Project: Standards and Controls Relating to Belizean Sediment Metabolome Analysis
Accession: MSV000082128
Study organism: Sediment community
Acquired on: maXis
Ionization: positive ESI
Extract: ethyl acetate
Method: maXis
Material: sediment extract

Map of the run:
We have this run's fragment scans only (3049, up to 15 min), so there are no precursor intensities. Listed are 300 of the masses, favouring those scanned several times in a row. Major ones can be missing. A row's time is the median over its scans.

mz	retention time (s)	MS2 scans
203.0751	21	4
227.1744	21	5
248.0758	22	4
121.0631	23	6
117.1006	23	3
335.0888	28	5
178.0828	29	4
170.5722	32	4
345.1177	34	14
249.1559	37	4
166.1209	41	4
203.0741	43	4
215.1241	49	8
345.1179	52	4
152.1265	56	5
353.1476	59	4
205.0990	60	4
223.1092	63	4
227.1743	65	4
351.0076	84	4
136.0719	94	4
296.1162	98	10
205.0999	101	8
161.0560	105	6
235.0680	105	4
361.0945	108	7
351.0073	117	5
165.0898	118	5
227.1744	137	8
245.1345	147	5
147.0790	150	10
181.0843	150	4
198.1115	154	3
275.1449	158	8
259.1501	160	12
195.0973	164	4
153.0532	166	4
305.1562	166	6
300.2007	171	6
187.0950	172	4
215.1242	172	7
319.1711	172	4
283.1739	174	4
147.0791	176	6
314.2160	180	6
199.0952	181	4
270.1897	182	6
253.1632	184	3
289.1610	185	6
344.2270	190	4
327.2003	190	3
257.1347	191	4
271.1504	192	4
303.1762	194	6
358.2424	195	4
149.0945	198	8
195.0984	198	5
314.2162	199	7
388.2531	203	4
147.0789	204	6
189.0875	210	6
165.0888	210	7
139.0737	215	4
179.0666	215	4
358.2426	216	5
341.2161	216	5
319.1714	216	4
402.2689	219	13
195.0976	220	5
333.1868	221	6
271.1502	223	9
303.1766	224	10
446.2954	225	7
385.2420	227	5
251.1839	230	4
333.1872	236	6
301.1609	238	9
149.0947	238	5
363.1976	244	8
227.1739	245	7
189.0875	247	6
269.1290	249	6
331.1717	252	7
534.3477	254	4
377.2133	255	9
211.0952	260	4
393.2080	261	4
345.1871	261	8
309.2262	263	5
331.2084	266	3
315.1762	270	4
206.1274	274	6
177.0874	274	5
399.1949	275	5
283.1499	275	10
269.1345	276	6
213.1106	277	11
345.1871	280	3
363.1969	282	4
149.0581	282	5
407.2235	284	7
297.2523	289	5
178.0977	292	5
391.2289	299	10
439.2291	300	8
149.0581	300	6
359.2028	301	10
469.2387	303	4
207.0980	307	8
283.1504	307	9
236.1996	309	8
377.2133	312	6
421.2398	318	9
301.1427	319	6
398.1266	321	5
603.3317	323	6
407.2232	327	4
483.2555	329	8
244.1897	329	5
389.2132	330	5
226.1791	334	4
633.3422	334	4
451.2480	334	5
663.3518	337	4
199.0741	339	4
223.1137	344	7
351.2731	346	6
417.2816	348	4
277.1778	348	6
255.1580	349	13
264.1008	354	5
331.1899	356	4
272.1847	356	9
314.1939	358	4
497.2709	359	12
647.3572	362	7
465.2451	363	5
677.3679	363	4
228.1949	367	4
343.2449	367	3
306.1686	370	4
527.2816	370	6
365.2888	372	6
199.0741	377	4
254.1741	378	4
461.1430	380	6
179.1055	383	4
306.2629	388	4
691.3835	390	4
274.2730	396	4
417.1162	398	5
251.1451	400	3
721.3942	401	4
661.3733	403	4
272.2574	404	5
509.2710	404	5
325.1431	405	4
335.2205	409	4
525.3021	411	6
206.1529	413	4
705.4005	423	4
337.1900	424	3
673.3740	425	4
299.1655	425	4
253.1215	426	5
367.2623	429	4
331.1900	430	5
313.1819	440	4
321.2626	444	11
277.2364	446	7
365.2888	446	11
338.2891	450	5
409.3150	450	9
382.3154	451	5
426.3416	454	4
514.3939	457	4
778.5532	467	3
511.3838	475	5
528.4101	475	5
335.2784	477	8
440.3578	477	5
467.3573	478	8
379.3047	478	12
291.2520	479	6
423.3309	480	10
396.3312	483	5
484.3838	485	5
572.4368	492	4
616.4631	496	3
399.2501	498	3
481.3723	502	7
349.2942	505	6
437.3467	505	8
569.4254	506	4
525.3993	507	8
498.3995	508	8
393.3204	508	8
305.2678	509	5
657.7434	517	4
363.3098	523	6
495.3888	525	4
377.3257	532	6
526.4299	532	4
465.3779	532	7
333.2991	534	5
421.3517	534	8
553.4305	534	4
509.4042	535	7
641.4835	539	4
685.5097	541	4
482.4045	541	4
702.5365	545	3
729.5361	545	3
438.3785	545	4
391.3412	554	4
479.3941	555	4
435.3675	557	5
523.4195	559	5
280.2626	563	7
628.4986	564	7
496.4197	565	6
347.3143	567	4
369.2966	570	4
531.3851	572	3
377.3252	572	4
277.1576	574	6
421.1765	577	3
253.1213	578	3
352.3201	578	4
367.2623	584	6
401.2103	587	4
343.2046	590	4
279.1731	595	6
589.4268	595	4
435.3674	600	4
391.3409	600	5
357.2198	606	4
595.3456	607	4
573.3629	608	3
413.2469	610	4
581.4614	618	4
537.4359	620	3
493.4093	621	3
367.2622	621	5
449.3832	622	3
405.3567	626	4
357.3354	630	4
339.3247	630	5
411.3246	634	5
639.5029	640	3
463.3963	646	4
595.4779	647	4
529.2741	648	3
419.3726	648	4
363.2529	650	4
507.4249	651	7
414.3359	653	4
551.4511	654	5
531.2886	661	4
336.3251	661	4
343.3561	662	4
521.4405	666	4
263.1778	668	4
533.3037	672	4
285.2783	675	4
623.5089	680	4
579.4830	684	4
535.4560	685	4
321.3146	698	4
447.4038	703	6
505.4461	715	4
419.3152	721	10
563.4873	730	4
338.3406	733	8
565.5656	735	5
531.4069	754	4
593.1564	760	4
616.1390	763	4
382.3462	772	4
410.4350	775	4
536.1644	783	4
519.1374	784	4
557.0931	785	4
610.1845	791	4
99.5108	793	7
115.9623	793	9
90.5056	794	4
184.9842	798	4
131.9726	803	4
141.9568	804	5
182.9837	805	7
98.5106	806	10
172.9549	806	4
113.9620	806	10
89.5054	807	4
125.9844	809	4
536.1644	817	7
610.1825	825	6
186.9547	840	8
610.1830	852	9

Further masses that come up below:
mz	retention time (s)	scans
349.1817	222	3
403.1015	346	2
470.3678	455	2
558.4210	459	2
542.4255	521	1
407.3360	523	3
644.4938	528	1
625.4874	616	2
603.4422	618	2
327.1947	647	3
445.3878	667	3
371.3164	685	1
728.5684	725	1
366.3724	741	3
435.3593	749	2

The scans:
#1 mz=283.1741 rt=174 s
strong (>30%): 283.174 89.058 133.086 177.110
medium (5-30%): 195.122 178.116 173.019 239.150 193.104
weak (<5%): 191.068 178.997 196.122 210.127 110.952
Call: Tentatively Hexaethylene glycol, OCCOCCOCCOCCOCCOCCO (C12H26O7, [M+H]+). This scan alone may not settle the call.
Ranked candidates for C12H26O7 [M+H]+:
- Hexaethylene glycol, OCCOCCOCCOCCOCCOCCO (0.58)
- other (0.42)

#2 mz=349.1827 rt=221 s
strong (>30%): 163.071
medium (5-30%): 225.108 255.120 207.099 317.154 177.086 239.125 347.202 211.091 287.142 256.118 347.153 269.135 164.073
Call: Precursor loses CH4O to 317.154. Assigned product ions: 317.154 C11H21N6O5+, 211.091 C6H15N2O6+. [M+H]+ of C12H24N6O6; a weak lead is COCN(CO)c1nc(N(CO)CO)nc(N(COC)COC)n1 or something close to it.

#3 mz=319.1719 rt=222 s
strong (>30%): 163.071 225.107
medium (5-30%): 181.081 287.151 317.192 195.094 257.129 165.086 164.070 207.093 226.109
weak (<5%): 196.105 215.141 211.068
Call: Fragment formulas: 225.107 C8H13N6O2+, 181.081 C5H13N2O5+. [M+H]+ of C11H22N6O5; a weak lead is COCN(CO)c1nc(NCO)nc(N(COC)COC)n1 or something close to it.
Ranked candidates for C11H22N6O5 [M+H]+:
- COCN(CO)c1nc(NCO)nc(N(COC)COC)n1 (0.30)
- COCNc1nc(N(CO)COC)nc(N(CO)COC)n1 (0.24)
- other (0.46)

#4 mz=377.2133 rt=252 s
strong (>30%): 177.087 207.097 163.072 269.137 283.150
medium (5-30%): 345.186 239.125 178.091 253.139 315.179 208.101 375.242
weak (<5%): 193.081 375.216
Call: Fragment formulas: 283.150 C11H19N6O3+, 207.097 C8H11N6O+, 177.087 C7H9N6+, 163.072 C6H7N6+. C14H28N6O6, [M+H]+: COCN(CO)c1nc(N(COC)COC)nc(N(COC)COC)n1 or an isomer (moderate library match).

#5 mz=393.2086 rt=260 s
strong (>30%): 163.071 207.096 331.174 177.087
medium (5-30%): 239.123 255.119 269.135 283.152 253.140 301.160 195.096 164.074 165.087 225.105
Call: [M+H]+ of C14H28N6O7; a weak lead is COCOCN(CO)c1nc(N(CO)COC)nc(N(COC)COC)n1 or something close to it.
Ranked candidates for C14H28N6O7 [M+H]+:
- COCOCN(CO)c1nc(N(CO)COC)nc(N(COC)COC)n1 (0.35)
- other (0.65)

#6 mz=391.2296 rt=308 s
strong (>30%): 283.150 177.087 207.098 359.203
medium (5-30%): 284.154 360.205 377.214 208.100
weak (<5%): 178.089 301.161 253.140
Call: Fragment formulas: 207.098 C8H11N6O+, 177.087 C7H9N6+. C15H30N6O6, seen as [M+H]+. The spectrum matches Hexa(methoxymethyl)melamine, COCN(COC)c1nc(N(COC)COC)nc(N(COC)COC)n1 (MSI level 2).

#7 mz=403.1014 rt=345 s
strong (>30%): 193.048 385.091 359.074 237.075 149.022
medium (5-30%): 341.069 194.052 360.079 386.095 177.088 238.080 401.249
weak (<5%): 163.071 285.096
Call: Tentatively O=C(O)c1ccc(C(=O)OCCOC(=O)c2ccc(C(=O)OCCO)cc2)cc1 (C20H18O9, [M+H]+).
Ranked candidates for C20H18O9 [M+H]+:
- O=C(O)c1ccc(C(=O)OCCOC(=O)c2ccc(C(=O)OCCO)cc2)cc1 (0.55)
- O=C(O)c1ccc(C(=O)OCCOCCOC(=O)c2ccc(C(=O)O)cc2)cc1 (0.03)
- other (0.42)

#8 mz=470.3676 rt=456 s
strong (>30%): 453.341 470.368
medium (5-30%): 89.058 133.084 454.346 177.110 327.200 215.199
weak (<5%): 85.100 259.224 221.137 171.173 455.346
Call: Tentatively CCCCCCCCCOCCOCCOCCOCCOCCOCCOCCO (C23H48O8, [M+NH4]+).
Ranked candidates for C23H48O8 [M+NH4]+:
- CCCCCCCCCOCCOCCOCCOCCOCCOCCOCCO (0.53)
- other (0.47)

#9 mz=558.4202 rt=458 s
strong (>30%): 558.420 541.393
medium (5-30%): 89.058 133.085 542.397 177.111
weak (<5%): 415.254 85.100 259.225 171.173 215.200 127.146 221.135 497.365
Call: Fragment formulas: 541.393 C27H57O10+, 177.111 C8H17O4+, 133.085 C6H13O3+, 89.058 C4H9O2+. Tentatively CCCCCCCCCOCCOCCOCCOCCOCCOCCOCCOCCOCCO (C27H56O10, [M+NH4]+).
Ranked candidates for C27H56O10 [M+NH4]+:
- CCCCCCCCCOCCOCCOCCOCCOCCOCCOCCOCCOCCO (0.53)
- other (0.47)

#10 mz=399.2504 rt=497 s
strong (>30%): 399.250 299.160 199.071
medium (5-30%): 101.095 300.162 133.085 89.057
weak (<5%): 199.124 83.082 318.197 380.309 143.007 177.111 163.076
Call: Likely Tri(butoxyethyl)phosphate, CCCCOCCOP(=O)(OCCOCCCC)OCCOCCCC (C18H39O7P, [M+H]+). Likely class: Organic phosphoric acids and derivatives.
Ranked candidates for C18H39O7P [M+H]+:
- Tri(butoxyethyl)phosphate, CCCCOCCOP(=O)(OCCOCCCC)OCCOCCCC (0.88)
- tris[2-(2-methylpropoxy)ethyl] phosphate, CC(C)COCCOP(=O)(OCCOCC(C)C)OCCOCC(C)C (0.03)
- other (0.09)

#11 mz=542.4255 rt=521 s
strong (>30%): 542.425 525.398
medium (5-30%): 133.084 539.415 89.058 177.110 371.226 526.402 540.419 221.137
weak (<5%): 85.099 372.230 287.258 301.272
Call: [M+NH4]+ of C27H56O9; a weak lead is CCCCCCCCCCCOCCOCCOCCOCCOCCOCCOCCOCCO or something close to it.
Ranked candidates for C27H56O9 [M+NH4]+:
- CCCCCCCCCCCOCCOCCOCCOCCOCCOCCOCCOCCO (0.16)
- other (0.84)

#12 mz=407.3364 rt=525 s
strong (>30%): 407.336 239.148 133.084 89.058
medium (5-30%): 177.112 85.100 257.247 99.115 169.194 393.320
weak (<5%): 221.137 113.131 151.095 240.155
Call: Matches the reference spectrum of Laureth-5. Formula C22H46O6, ion [M+H]+, structure O(CCOCCCCCCCCCCCC)CCOCCOCCOCCO. Chain, branch and double-bond positions are not determined.

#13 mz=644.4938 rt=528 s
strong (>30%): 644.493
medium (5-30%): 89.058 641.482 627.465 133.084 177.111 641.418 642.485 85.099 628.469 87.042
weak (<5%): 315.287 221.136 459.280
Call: Precursor loses NH3 to 627.465. [M+NH4]+ of C32H66O11; a weak lead is CCCCCCCCCCCCOCCOCCOCCOCCOCCOCCOCCOCCOCCOCCO or something close to it.

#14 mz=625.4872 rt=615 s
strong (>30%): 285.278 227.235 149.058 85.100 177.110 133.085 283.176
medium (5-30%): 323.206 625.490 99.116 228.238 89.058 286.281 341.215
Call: [M+H]+ of C33H68O10; a weak lead is CCCCCCCCCCCCOCC(C)OCC(C)OCC(C)OCCOCCOCCOCCOCCOCCO or something close to it.
Ranked candidates for C33H68O10 [M+H]+:
- CCCCCCCCCCCCOCC(C)OCC(C)OCC(C)OCCOCCOCCOCCOCCOCCO (0.37)
- other (0.63)

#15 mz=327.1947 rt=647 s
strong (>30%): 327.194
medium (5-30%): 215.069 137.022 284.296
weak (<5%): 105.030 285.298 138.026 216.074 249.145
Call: Tentatively Octabenzone, CCCCCCCCOc1ccc(C(=O)c2ccccc2)c(O)c1 (C21H26O3, [M+H]+). This scan alone may not settle the call.
Ranked candidates for C21H26O3 [M+H]+:
- Octabenzone, CCCCCCCCOc1ccc(C(=O)c2ccccc2)c(O)c1 (0.53)
- [4-(2-ethylhexoxy)-2-hydroxyphenyl]-phenylmethanone, CCCCC(CC)COc1ccc(C(=O)c2ccccc2)c(O)c1 (0.04)
- [2,4-bis[(2-methylpropan-2-yl)oxy]phenyl]-phenylmethanone, CC(C)(C)Oc1ccc(C(=O)c2ccccc2)c(OC(C)(C)C)c1 (0.03)
- other (0.40)

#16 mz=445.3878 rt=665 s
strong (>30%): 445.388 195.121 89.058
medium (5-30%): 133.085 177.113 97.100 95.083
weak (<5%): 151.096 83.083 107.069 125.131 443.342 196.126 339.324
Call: [M+H]+ of C26H52O5; a weak lead is 2-[2-[2-(2-octadec-9-enoxyethoxy)ethoxy]ethoxy]ethanol, CCCCCCCCC=CCCCCCCCCOCCOCCOCCOCCO or something close to it.

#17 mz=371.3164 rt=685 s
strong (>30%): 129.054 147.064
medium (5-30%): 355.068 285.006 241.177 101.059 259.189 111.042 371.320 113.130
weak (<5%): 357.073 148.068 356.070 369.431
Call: Tentatively Di(2-ethylhexyl) adipate, CCCCC(CC)COC(=O)CCCCC(=O)OCC(CC)CCCC (C22H42O4, [M+H]+). This scan alone may not settle the call.
Ranked candidates for C22H42O4 [M+H]+:
- Di(2-ethylhexyl) adipate, CCCCC(CC)COC(=O)CCCCC(=O)OCC(CC)CCCC (0.58)
- bis(2,2,4-trimethylpentyl) hexanedioate, CC(C)CC(C)(C)COC(=O)CCCCC(=O)OCC(C)(C)CC(C)C (0.04)
- Dioctyl adipate, CCCCCCCCOC(=O)CCCCC(=O)OCCCCCCCC (0.03)
- other (0.35)

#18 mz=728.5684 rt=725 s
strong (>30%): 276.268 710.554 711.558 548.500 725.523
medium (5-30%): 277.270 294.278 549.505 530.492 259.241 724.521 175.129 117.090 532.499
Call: Lipid HexCer 35:2;O3 (C41H77NO9, [M+H]+); chains and positions are not fixed.

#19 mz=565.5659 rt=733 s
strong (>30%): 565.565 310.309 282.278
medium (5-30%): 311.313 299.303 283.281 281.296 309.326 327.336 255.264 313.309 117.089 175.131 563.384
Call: Likely N-[2-(hexadecanoylamino)ethyl]octadecanamide, CCCCCCCCCCCCCCCCCC(=O)NCCNC(=O)CCCCCCCCCCCCCCC or a close isomer (C36H72N2O2, [M+H]+). Likely class: Fatty Acyls. This scan alone may not settle the call.

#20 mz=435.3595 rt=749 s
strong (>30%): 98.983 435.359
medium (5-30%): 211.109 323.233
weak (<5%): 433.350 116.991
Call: Tentatively Tris(2-ethylhexyl)phosphate, CCCCC(CC)COP(=O)(OCC(CC)CCCC)OCC(CC)CCCC (C24H51O4P, [M+H]+).
Ranked candidates for C24H51O4P [M+H]+:
- Tris(2-ethylhexyl)phosphate, CCCCC(CC)COP(=O)(OCC(CC)CCCC)OCC(CC)CCCC (0.55)
- trioctyl phosphate, CCCCCCCCOP(=O)(OCCCCCCCC)OCCCCCCCC (0.08)
- trioctan-3-yl phosphate, CCCCCC(CC)OP(=O)(OC(CC)CCCCC)OC(CC)CCCCC (0.04)
- tris(5-methylheptyl) phosphate, CCC(C)CCCCOP(=O)(OCCCCC(C)CC)OCCCCC(C)CC (0.03)
- other (0.30)

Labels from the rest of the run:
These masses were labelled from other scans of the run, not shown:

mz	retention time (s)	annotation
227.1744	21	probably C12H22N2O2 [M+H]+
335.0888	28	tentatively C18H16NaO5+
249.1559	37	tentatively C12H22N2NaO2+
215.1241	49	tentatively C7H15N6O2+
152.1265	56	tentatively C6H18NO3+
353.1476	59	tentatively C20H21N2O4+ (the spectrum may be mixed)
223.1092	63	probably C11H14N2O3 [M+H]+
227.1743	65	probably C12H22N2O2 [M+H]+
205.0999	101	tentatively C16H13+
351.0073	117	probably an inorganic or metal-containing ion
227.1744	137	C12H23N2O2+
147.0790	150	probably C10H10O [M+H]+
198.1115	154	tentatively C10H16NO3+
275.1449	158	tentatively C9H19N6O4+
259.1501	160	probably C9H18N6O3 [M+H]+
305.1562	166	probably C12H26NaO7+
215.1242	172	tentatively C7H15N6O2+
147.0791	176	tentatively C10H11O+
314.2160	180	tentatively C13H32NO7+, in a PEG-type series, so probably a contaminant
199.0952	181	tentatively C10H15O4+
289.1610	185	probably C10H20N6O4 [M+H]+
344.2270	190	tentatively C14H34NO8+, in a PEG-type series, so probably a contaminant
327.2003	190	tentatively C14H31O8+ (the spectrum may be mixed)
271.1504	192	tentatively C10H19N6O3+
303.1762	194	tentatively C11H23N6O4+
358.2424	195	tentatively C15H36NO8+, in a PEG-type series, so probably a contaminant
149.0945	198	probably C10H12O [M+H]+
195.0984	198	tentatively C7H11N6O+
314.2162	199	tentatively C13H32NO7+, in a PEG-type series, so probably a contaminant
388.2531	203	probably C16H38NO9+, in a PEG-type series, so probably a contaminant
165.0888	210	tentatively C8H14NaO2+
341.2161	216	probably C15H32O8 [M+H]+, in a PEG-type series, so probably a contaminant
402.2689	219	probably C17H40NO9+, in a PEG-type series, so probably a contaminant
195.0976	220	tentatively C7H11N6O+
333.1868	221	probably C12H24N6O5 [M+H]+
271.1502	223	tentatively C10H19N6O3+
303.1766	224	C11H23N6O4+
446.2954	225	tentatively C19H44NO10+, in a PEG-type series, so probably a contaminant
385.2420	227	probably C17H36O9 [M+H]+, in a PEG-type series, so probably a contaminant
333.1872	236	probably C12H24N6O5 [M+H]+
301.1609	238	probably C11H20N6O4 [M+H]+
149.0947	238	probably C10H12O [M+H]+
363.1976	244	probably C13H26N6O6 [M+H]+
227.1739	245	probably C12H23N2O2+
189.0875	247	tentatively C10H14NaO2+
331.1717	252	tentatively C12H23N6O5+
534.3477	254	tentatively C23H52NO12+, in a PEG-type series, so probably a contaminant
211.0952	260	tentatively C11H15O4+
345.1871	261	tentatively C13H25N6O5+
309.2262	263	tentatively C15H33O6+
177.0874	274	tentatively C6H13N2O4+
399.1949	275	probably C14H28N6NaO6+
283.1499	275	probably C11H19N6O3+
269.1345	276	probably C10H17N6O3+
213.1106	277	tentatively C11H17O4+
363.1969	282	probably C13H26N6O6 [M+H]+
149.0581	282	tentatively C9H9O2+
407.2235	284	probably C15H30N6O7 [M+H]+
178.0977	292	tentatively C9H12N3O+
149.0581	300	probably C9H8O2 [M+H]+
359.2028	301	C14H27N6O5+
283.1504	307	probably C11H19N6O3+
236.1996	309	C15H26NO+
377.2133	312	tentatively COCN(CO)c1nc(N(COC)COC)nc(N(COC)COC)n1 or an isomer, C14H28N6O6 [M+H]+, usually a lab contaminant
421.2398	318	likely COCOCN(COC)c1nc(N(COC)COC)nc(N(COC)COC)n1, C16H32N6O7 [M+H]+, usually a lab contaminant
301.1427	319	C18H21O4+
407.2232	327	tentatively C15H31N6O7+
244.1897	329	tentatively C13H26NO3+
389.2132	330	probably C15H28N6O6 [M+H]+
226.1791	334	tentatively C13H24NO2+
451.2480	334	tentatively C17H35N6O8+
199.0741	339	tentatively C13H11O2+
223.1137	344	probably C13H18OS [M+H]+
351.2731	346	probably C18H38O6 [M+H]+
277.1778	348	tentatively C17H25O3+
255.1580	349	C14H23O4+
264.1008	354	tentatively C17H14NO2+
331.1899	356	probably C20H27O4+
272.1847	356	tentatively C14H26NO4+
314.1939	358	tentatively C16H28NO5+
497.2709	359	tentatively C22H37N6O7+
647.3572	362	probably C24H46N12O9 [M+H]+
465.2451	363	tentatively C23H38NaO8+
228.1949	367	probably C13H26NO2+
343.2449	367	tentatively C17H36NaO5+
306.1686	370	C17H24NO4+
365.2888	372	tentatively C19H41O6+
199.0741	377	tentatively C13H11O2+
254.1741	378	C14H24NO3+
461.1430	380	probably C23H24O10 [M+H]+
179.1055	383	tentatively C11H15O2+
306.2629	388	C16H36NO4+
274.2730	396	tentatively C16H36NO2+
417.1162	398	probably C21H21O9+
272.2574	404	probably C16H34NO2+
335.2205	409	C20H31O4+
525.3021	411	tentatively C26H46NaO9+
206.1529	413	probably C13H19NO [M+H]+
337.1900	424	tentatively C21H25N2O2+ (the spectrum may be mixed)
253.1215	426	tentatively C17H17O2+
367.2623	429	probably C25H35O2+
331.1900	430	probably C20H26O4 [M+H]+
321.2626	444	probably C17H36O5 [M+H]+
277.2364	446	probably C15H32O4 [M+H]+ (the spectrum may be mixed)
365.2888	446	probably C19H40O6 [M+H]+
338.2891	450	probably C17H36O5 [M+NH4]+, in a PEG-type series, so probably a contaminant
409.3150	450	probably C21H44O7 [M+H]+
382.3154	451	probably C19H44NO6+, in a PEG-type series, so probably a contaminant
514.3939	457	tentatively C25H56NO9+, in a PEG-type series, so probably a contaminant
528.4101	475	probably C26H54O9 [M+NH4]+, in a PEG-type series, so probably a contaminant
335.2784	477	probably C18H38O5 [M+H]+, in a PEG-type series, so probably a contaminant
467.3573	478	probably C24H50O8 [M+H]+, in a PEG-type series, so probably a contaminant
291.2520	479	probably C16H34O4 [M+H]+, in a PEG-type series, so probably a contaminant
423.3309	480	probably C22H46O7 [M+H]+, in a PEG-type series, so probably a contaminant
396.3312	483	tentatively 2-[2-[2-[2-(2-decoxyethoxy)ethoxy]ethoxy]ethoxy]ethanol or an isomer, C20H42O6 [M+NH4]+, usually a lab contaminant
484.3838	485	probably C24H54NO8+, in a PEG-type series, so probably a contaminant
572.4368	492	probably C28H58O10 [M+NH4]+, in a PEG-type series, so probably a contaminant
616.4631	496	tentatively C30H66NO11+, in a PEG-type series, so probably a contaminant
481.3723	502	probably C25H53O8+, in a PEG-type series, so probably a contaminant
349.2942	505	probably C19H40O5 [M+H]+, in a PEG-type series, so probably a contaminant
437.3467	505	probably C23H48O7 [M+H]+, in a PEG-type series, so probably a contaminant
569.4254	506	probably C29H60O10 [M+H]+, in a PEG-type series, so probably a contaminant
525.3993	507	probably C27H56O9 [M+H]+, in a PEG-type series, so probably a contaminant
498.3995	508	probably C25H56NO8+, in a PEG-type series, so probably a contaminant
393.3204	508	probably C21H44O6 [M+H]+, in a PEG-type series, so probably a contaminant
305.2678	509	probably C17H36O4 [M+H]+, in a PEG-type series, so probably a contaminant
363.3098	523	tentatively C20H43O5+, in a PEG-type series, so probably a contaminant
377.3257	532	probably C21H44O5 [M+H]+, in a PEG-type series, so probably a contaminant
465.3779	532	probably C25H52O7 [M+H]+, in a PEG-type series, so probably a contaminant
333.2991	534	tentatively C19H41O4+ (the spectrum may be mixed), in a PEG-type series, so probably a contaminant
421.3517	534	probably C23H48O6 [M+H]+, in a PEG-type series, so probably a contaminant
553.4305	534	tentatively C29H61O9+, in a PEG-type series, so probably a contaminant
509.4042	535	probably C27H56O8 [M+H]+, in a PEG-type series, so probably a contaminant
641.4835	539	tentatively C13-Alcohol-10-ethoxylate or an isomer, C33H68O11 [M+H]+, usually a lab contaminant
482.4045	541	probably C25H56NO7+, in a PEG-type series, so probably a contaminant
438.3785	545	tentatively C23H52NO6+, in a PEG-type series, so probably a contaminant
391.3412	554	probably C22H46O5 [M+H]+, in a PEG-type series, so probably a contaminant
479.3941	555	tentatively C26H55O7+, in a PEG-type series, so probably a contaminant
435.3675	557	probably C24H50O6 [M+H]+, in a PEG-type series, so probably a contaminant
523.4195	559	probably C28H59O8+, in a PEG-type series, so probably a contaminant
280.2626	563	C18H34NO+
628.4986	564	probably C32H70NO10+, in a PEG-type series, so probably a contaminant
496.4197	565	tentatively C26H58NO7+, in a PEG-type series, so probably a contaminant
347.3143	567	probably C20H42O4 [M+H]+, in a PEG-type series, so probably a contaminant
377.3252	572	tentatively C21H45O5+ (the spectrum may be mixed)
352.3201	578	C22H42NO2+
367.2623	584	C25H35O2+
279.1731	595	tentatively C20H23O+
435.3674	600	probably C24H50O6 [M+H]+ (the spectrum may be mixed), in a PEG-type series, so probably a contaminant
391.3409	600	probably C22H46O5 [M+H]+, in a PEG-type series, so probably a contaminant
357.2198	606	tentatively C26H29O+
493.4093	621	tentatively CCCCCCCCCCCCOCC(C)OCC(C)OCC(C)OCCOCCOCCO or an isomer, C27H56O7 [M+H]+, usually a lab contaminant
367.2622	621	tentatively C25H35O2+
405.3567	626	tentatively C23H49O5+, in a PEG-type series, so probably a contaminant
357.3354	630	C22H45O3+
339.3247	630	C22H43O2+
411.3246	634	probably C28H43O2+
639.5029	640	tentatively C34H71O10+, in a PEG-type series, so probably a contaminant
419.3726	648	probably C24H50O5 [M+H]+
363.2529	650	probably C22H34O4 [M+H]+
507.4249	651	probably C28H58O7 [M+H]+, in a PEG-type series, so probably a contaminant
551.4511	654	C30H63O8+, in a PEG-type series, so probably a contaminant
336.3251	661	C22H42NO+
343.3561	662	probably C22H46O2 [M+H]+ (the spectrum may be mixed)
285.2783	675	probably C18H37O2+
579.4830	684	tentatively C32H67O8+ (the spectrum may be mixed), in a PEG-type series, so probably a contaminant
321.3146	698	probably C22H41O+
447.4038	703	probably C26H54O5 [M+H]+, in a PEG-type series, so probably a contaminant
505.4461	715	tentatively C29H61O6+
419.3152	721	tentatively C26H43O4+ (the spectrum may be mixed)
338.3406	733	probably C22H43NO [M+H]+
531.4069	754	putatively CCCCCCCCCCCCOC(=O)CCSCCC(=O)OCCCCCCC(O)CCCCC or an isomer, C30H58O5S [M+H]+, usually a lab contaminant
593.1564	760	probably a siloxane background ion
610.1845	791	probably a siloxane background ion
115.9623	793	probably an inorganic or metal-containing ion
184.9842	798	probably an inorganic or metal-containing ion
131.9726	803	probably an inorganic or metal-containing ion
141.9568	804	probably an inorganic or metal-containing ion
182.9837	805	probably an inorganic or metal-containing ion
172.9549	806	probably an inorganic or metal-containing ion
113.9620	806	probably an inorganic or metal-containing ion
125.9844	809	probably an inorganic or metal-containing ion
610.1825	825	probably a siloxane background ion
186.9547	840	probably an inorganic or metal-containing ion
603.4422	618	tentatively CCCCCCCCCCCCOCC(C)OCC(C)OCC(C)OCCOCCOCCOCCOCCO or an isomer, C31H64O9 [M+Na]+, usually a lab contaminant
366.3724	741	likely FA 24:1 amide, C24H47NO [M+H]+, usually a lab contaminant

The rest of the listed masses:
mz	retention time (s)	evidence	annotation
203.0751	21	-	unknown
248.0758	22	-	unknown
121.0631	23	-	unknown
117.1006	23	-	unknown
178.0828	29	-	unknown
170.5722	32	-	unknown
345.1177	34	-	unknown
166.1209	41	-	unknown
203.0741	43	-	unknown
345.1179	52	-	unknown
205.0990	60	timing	probably [M+H-H2O]+ of the molecule that gives 223.1092 (C11H14N2O3)
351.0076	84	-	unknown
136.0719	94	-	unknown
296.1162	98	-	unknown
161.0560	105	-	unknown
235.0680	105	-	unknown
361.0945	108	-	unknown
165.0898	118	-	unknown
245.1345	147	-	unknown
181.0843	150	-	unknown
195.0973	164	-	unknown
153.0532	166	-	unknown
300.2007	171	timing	probably [M+NH4]+ of the molecule that gives 283.1739 (tentatively Hexaethylene glycol), usually a lab contaminant
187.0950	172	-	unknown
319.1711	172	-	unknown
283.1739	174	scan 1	tentatively Hexaethylene glycol, C12H26O7 [M+H]+, usually a lab contaminant
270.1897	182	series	likely a PEG-type polymer or detergent, in a series 44.026 Da apart in neutral mass
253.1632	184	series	likely a PEG-type polymer or detergent, in a series 44.026 Da apart in neutral mass
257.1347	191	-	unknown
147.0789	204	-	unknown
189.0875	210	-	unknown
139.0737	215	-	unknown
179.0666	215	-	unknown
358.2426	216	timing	probably [M+NH4]+ of the molecule that gives 341.2161 (C15H32O8), in a PEG-type series, so probably a contaminant
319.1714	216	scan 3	tentatively COCN(CO)c1nc(NCO)nc(N(COC)COC)n1 or an isomer, C11H22N6O5 [M+H]+, usually a lab contaminant
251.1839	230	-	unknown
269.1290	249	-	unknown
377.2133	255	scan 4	tentatively COCN(CO)c1nc(N(COC)COC)nc(N(COC)COC)n1 or an isomer, C14H28N6O6 [M+H]+, usually a lab contaminant
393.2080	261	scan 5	tentatively COCOCN(CO)c1nc(N(CO)COC)nc(N(COC)COC)n1 or an isomer, C14H28N6O7 [M+H]+, usually a lab contaminant
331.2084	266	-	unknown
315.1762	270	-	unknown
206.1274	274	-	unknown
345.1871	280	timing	probably [M+H-H2O]+ of the molecule that gives 363.1969 (C13H26N6O6)
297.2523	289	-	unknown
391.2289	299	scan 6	putatively Hexa(methoxymethyl)melamine, C15H30N6O6 [M+H]+, usually a lab contaminant
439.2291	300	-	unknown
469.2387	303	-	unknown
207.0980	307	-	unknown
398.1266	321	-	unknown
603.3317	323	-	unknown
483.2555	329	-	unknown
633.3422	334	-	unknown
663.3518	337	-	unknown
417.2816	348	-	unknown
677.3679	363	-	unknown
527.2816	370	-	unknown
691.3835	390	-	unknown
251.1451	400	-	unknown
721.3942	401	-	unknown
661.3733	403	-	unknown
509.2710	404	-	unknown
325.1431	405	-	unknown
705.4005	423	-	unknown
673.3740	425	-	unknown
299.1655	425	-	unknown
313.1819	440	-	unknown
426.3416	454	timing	probably [M+NH4]+ of the molecule that gives 409.3150 (C21H44O7)
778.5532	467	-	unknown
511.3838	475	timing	probably [M+H]+ of the molecule that gives 528.4101 (C26H54O9), in a PEG-type series, so probably a contaminant
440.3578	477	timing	probably [M+NH4]+ of the molecule that gives 423.3309 (C22H46O7), in a PEG-type series, so probably a contaminant
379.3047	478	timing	probably [M+H]+ of the molecule that gives 396.3312 (C20H42O6), usually a lab contaminant
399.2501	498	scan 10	likely Tri(butoxyethyl)phosphate, C18H39O7P [M+H]+, usually a lab contaminant
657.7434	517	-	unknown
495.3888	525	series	likely a PEG-type polymer or detergent, in a series 44.026 Da apart in neutral mass
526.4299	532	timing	probably [M+NH4]+ of the molecule that gives 509.4042 (C27H56O8), in a PEG-type series, so probably a contaminant
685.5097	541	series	likely a PEG-type polymer or detergent, in a series 44.026 Da apart in neutral mass
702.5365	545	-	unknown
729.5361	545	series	likely a PEG-type polymer or detergent, in a series 44.026 Da apart in neutral mass
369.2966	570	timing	probably [M+Na]+ of the molecule that gives 347.3143 (C20H42O4), in a PEG-type series, so probably a contaminant
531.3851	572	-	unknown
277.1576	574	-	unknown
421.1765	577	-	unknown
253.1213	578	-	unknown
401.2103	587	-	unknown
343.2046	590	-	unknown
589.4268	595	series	likely a PEG-type polymer or detergent, in a series 44.026 Da apart in neutral mass
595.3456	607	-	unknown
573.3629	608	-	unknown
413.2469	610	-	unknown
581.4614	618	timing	probably [M+H]+ of the molecule that gives 603.4422 (C31H64O9), usually a lab contaminant
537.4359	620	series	likely a PEG-type polymer or detergent, in a series 44.026 Da apart in neutral mass
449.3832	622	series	likely a PEG-type polymer or detergent, in a series 44.026 Da apart in neutral mass
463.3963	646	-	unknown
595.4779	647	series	likely a PEG-type polymer or detergent, in a series 44.026 Da apart in neutral mass
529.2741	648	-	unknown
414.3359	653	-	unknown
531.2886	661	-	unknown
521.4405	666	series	likely a PEG-type polymer or detergent, in a series 44.026 Da apart in neutral mass
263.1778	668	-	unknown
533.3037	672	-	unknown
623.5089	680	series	likely a PEG-type polymer or detergent, in a series 44.026 Da apart in neutral mass
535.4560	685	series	likely a PEG-type polymer or detergent, in a series 44.026 Da apart in neutral mass
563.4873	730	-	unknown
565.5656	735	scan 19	likely N-[2-(hexadecanoylamino)ethyl]octadecanamide or an isomer, C36H72N2O2 [M+H]+, usually a lab contaminant
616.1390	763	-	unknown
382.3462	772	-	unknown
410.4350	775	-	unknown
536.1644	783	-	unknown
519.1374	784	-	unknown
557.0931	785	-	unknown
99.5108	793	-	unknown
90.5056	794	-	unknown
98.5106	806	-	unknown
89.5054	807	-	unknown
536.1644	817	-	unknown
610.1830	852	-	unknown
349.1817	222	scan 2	tentatively COCN(CO)c1nc(N(CO)CO)nc(N(COC)COC)n1 or an isomer, C12H24N6O6 [M+H]+, usually a lab contaminant
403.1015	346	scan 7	tentatively O=C(O)c1ccc(C(=O)OCCOC(=O)c2ccc(C(=O)OCCO)cc2)cc1, C20H18O9 [M+H]+, usually a lab contaminant
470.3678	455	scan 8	tentatively CCCCCCCCCOCCOCCOCCOCCOCCOCCOCCO, C23H48O8 [M+NH4]+, usually a lab contaminant
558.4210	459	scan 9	tentatively CCCCCCCCCOCCOCCOCCOCCOCCOCCOCCOCCOCCO, C27H56O10 [M+NH4]+, usually a lab contaminant
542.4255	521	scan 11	tentatively CCCCCCCCCCCOCCOCCOCCOCCOCCOCCOCCOCCO or an isomer, C27H56O9 [M+NH4]+, usually a lab contaminant
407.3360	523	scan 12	putatively Laureth-5 or an isomer, C22H46O6 [M+H]+, usually a lab contaminant
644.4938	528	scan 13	tentatively CCCCCCCCCCCCOCCOCCOCCOCCOCCOCCOCCOCCOCCOCCO or an isomer, C32H66O11 [M+NH4]+, usually a lab contaminant
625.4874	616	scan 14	tentatively CCCCCCCCCCCCOCC(C)OCC(C)OCC(C)OCCOCCOCCOCCOCCOCCO or an isomer, C33H68O10 [M+H]+, usually a lab contaminant
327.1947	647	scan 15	tentatively Octabenzone, C21H26O3 [M+H]+, usually a lab contaminant
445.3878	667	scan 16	tentatively 2-[2-[2-(2-octadec-9-enoxyethoxy)ethoxy]ethoxy]ethanol or an isomer, C26H52O5 [M+H]+, usually a lab contaminant
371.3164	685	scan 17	tentatively Di(2-ethylhexyl) adipate, C22H42O4 [M+H]+, usually a lab contaminant
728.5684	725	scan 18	HexCer 35:2;O3, C41H77NO9 [M+H]+
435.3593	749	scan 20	tentatively Tris(2-ethylhexyl)phosphate, C24H51O4P [M+H]+, usually a lab contaminant

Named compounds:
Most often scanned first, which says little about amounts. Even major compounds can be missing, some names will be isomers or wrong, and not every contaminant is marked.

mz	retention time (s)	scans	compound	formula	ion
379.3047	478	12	tentatively 2-[2-[2-[2-(2-decoxyethoxy)ethoxy]ethoxy]ethoxy]ethanol or an isomer, usually a lab contaminant	C20H42O6	probably [M+H]+
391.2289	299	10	putatively Hexa(methoxymethyl)melamine, usually a lab contaminant	C15H30N6O6	[M+H]+
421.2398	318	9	likely COCOCN(COC)c1nc(N(COC)COC)nc(N(COC)COC)n1, usually a lab contaminant	C16H32N6O7	[M+H]+
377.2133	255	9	tentatively COCN(CO)c1nc(N(COC)COC)nc(N(COC)COC)n1 or an isomer, usually a lab contaminant	C14H28N6O6	[M+H]+
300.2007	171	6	tentatively Hexaethylene glycol, usually a lab contaminant	C12H26O7	probably [M+NH4]+
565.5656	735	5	likely N-[2-(hexadecanoylamino)ethyl]octadecanamide or an isomer, usually a lab contaminant	C36H72N2O2	[M+H]+
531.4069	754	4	putatively CCCCCCCCCCCCOC(=O)CCSCCC(=O)OCCCCCCC(O)CCCCC or an isomer, usually a lab contaminant	C30H58O5S	[M+H]+
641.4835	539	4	tentatively C13-Alcohol-10-ethoxylate or an isomer, usually a lab contaminant	C33H68O11	[M+H]+
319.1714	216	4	tentatively COCN(CO)c1nc(NCO)nc(N(COC)COC)n1 or an isomer, usually a lab contaminant	C11H22N6O5	[M+H]+
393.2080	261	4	tentatively COCOCN(CO)c1nc(N(CO)COC)nc(N(COC)COC)n1 or an isomer, usually a lab contaminant	C14H28N6O7	[M+H]+
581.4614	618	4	tentatively CCCCCCCCCCCCOCC(C)OCC(C)OCC(C)OCCOCCOCCOCCOCCO or an isomer, usually a lab contaminant	C31H64O9	probably [M+H]+
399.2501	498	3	likely Tri(butoxyethyl)phosphate, usually a lab contaminant	C18H39O7P	[M+H]+
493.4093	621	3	tentatively CCCCCCCCCCCCOCC(C)OCC(C)OCC(C)OCCOCCOCCO or an isomer, usually a lab contaminant	C27H56O7	[M+H]+
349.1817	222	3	tentatively COCN(CO)c1nc(N(CO)CO)nc(N(COC)COC)n1 or an isomer, usually a lab contaminant	C12H24N6O6	[M+H]+
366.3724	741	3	likely FA 24:1 amide, usually a lab contaminant	C24H47NO	[M+H]+
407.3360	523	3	putatively Laureth-5 or an isomer, usually a lab contaminant	C22H46O6	[M+H]+
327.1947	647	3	tentatively Octabenzone, usually a lab contaminant	C21H26O3	[M+H]+
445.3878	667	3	tentatively 2-[2-[2-(2-octadec-9-enoxyethoxy)ethoxy]ethoxy]ethanol or an isomer, usually a lab contaminant	C26H52O5	[M+H]+
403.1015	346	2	tentatively O=C(O)c1ccc(C(=O)OCCOC(=O)c2ccc(C(=O)OCCO)cc2)cc1, usually a lab contaminant	C20H18O9	[M+H]+
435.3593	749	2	tentatively Tris(2-ethylhexyl)phosphate, usually a lab contaminant	C24H51O4P	[M+H]+
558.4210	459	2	tentatively CCCCCCCCCOCCOCCOCCOCCOCCOCCOCCOCCOCCO, usually a lab contaminant	C27H56O10	[M+NH4]+
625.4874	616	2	tentatively CCCCCCCCCCCCOCC(C)OCC(C)OCC(C)OCCOCCOCCOCCOCCOCCO or an isomer, usually a lab contaminant	C33H68O10	[M+H]+
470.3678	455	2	tentatively CCCCCCCCCOCCOCCOCCOCCOCCOCCOCCO, usually a lab contaminant	C23H48O8	[M+NH4]+
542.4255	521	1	tentatively CCCCCCCCCCCOCCOCCOCCOCCOCCOCCOCCOCCO or an isomer, usually a lab contaminant	C27H56O9	[M+NH4]+
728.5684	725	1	HexCer 35:2;O3	C41H77NO9	[M+H]+
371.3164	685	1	tentatively Di(2-ethylhexyl) adipate, usually a lab contaminant	C22H42O4	[M+H]+
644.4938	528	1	tentatively CCCCCCCCCCCCOCCOCCOCCOCCOCCOCCOCCOCCOCCOCCO or an isomer, usually a lab contaminant	C32H66O11	[M+NH4]+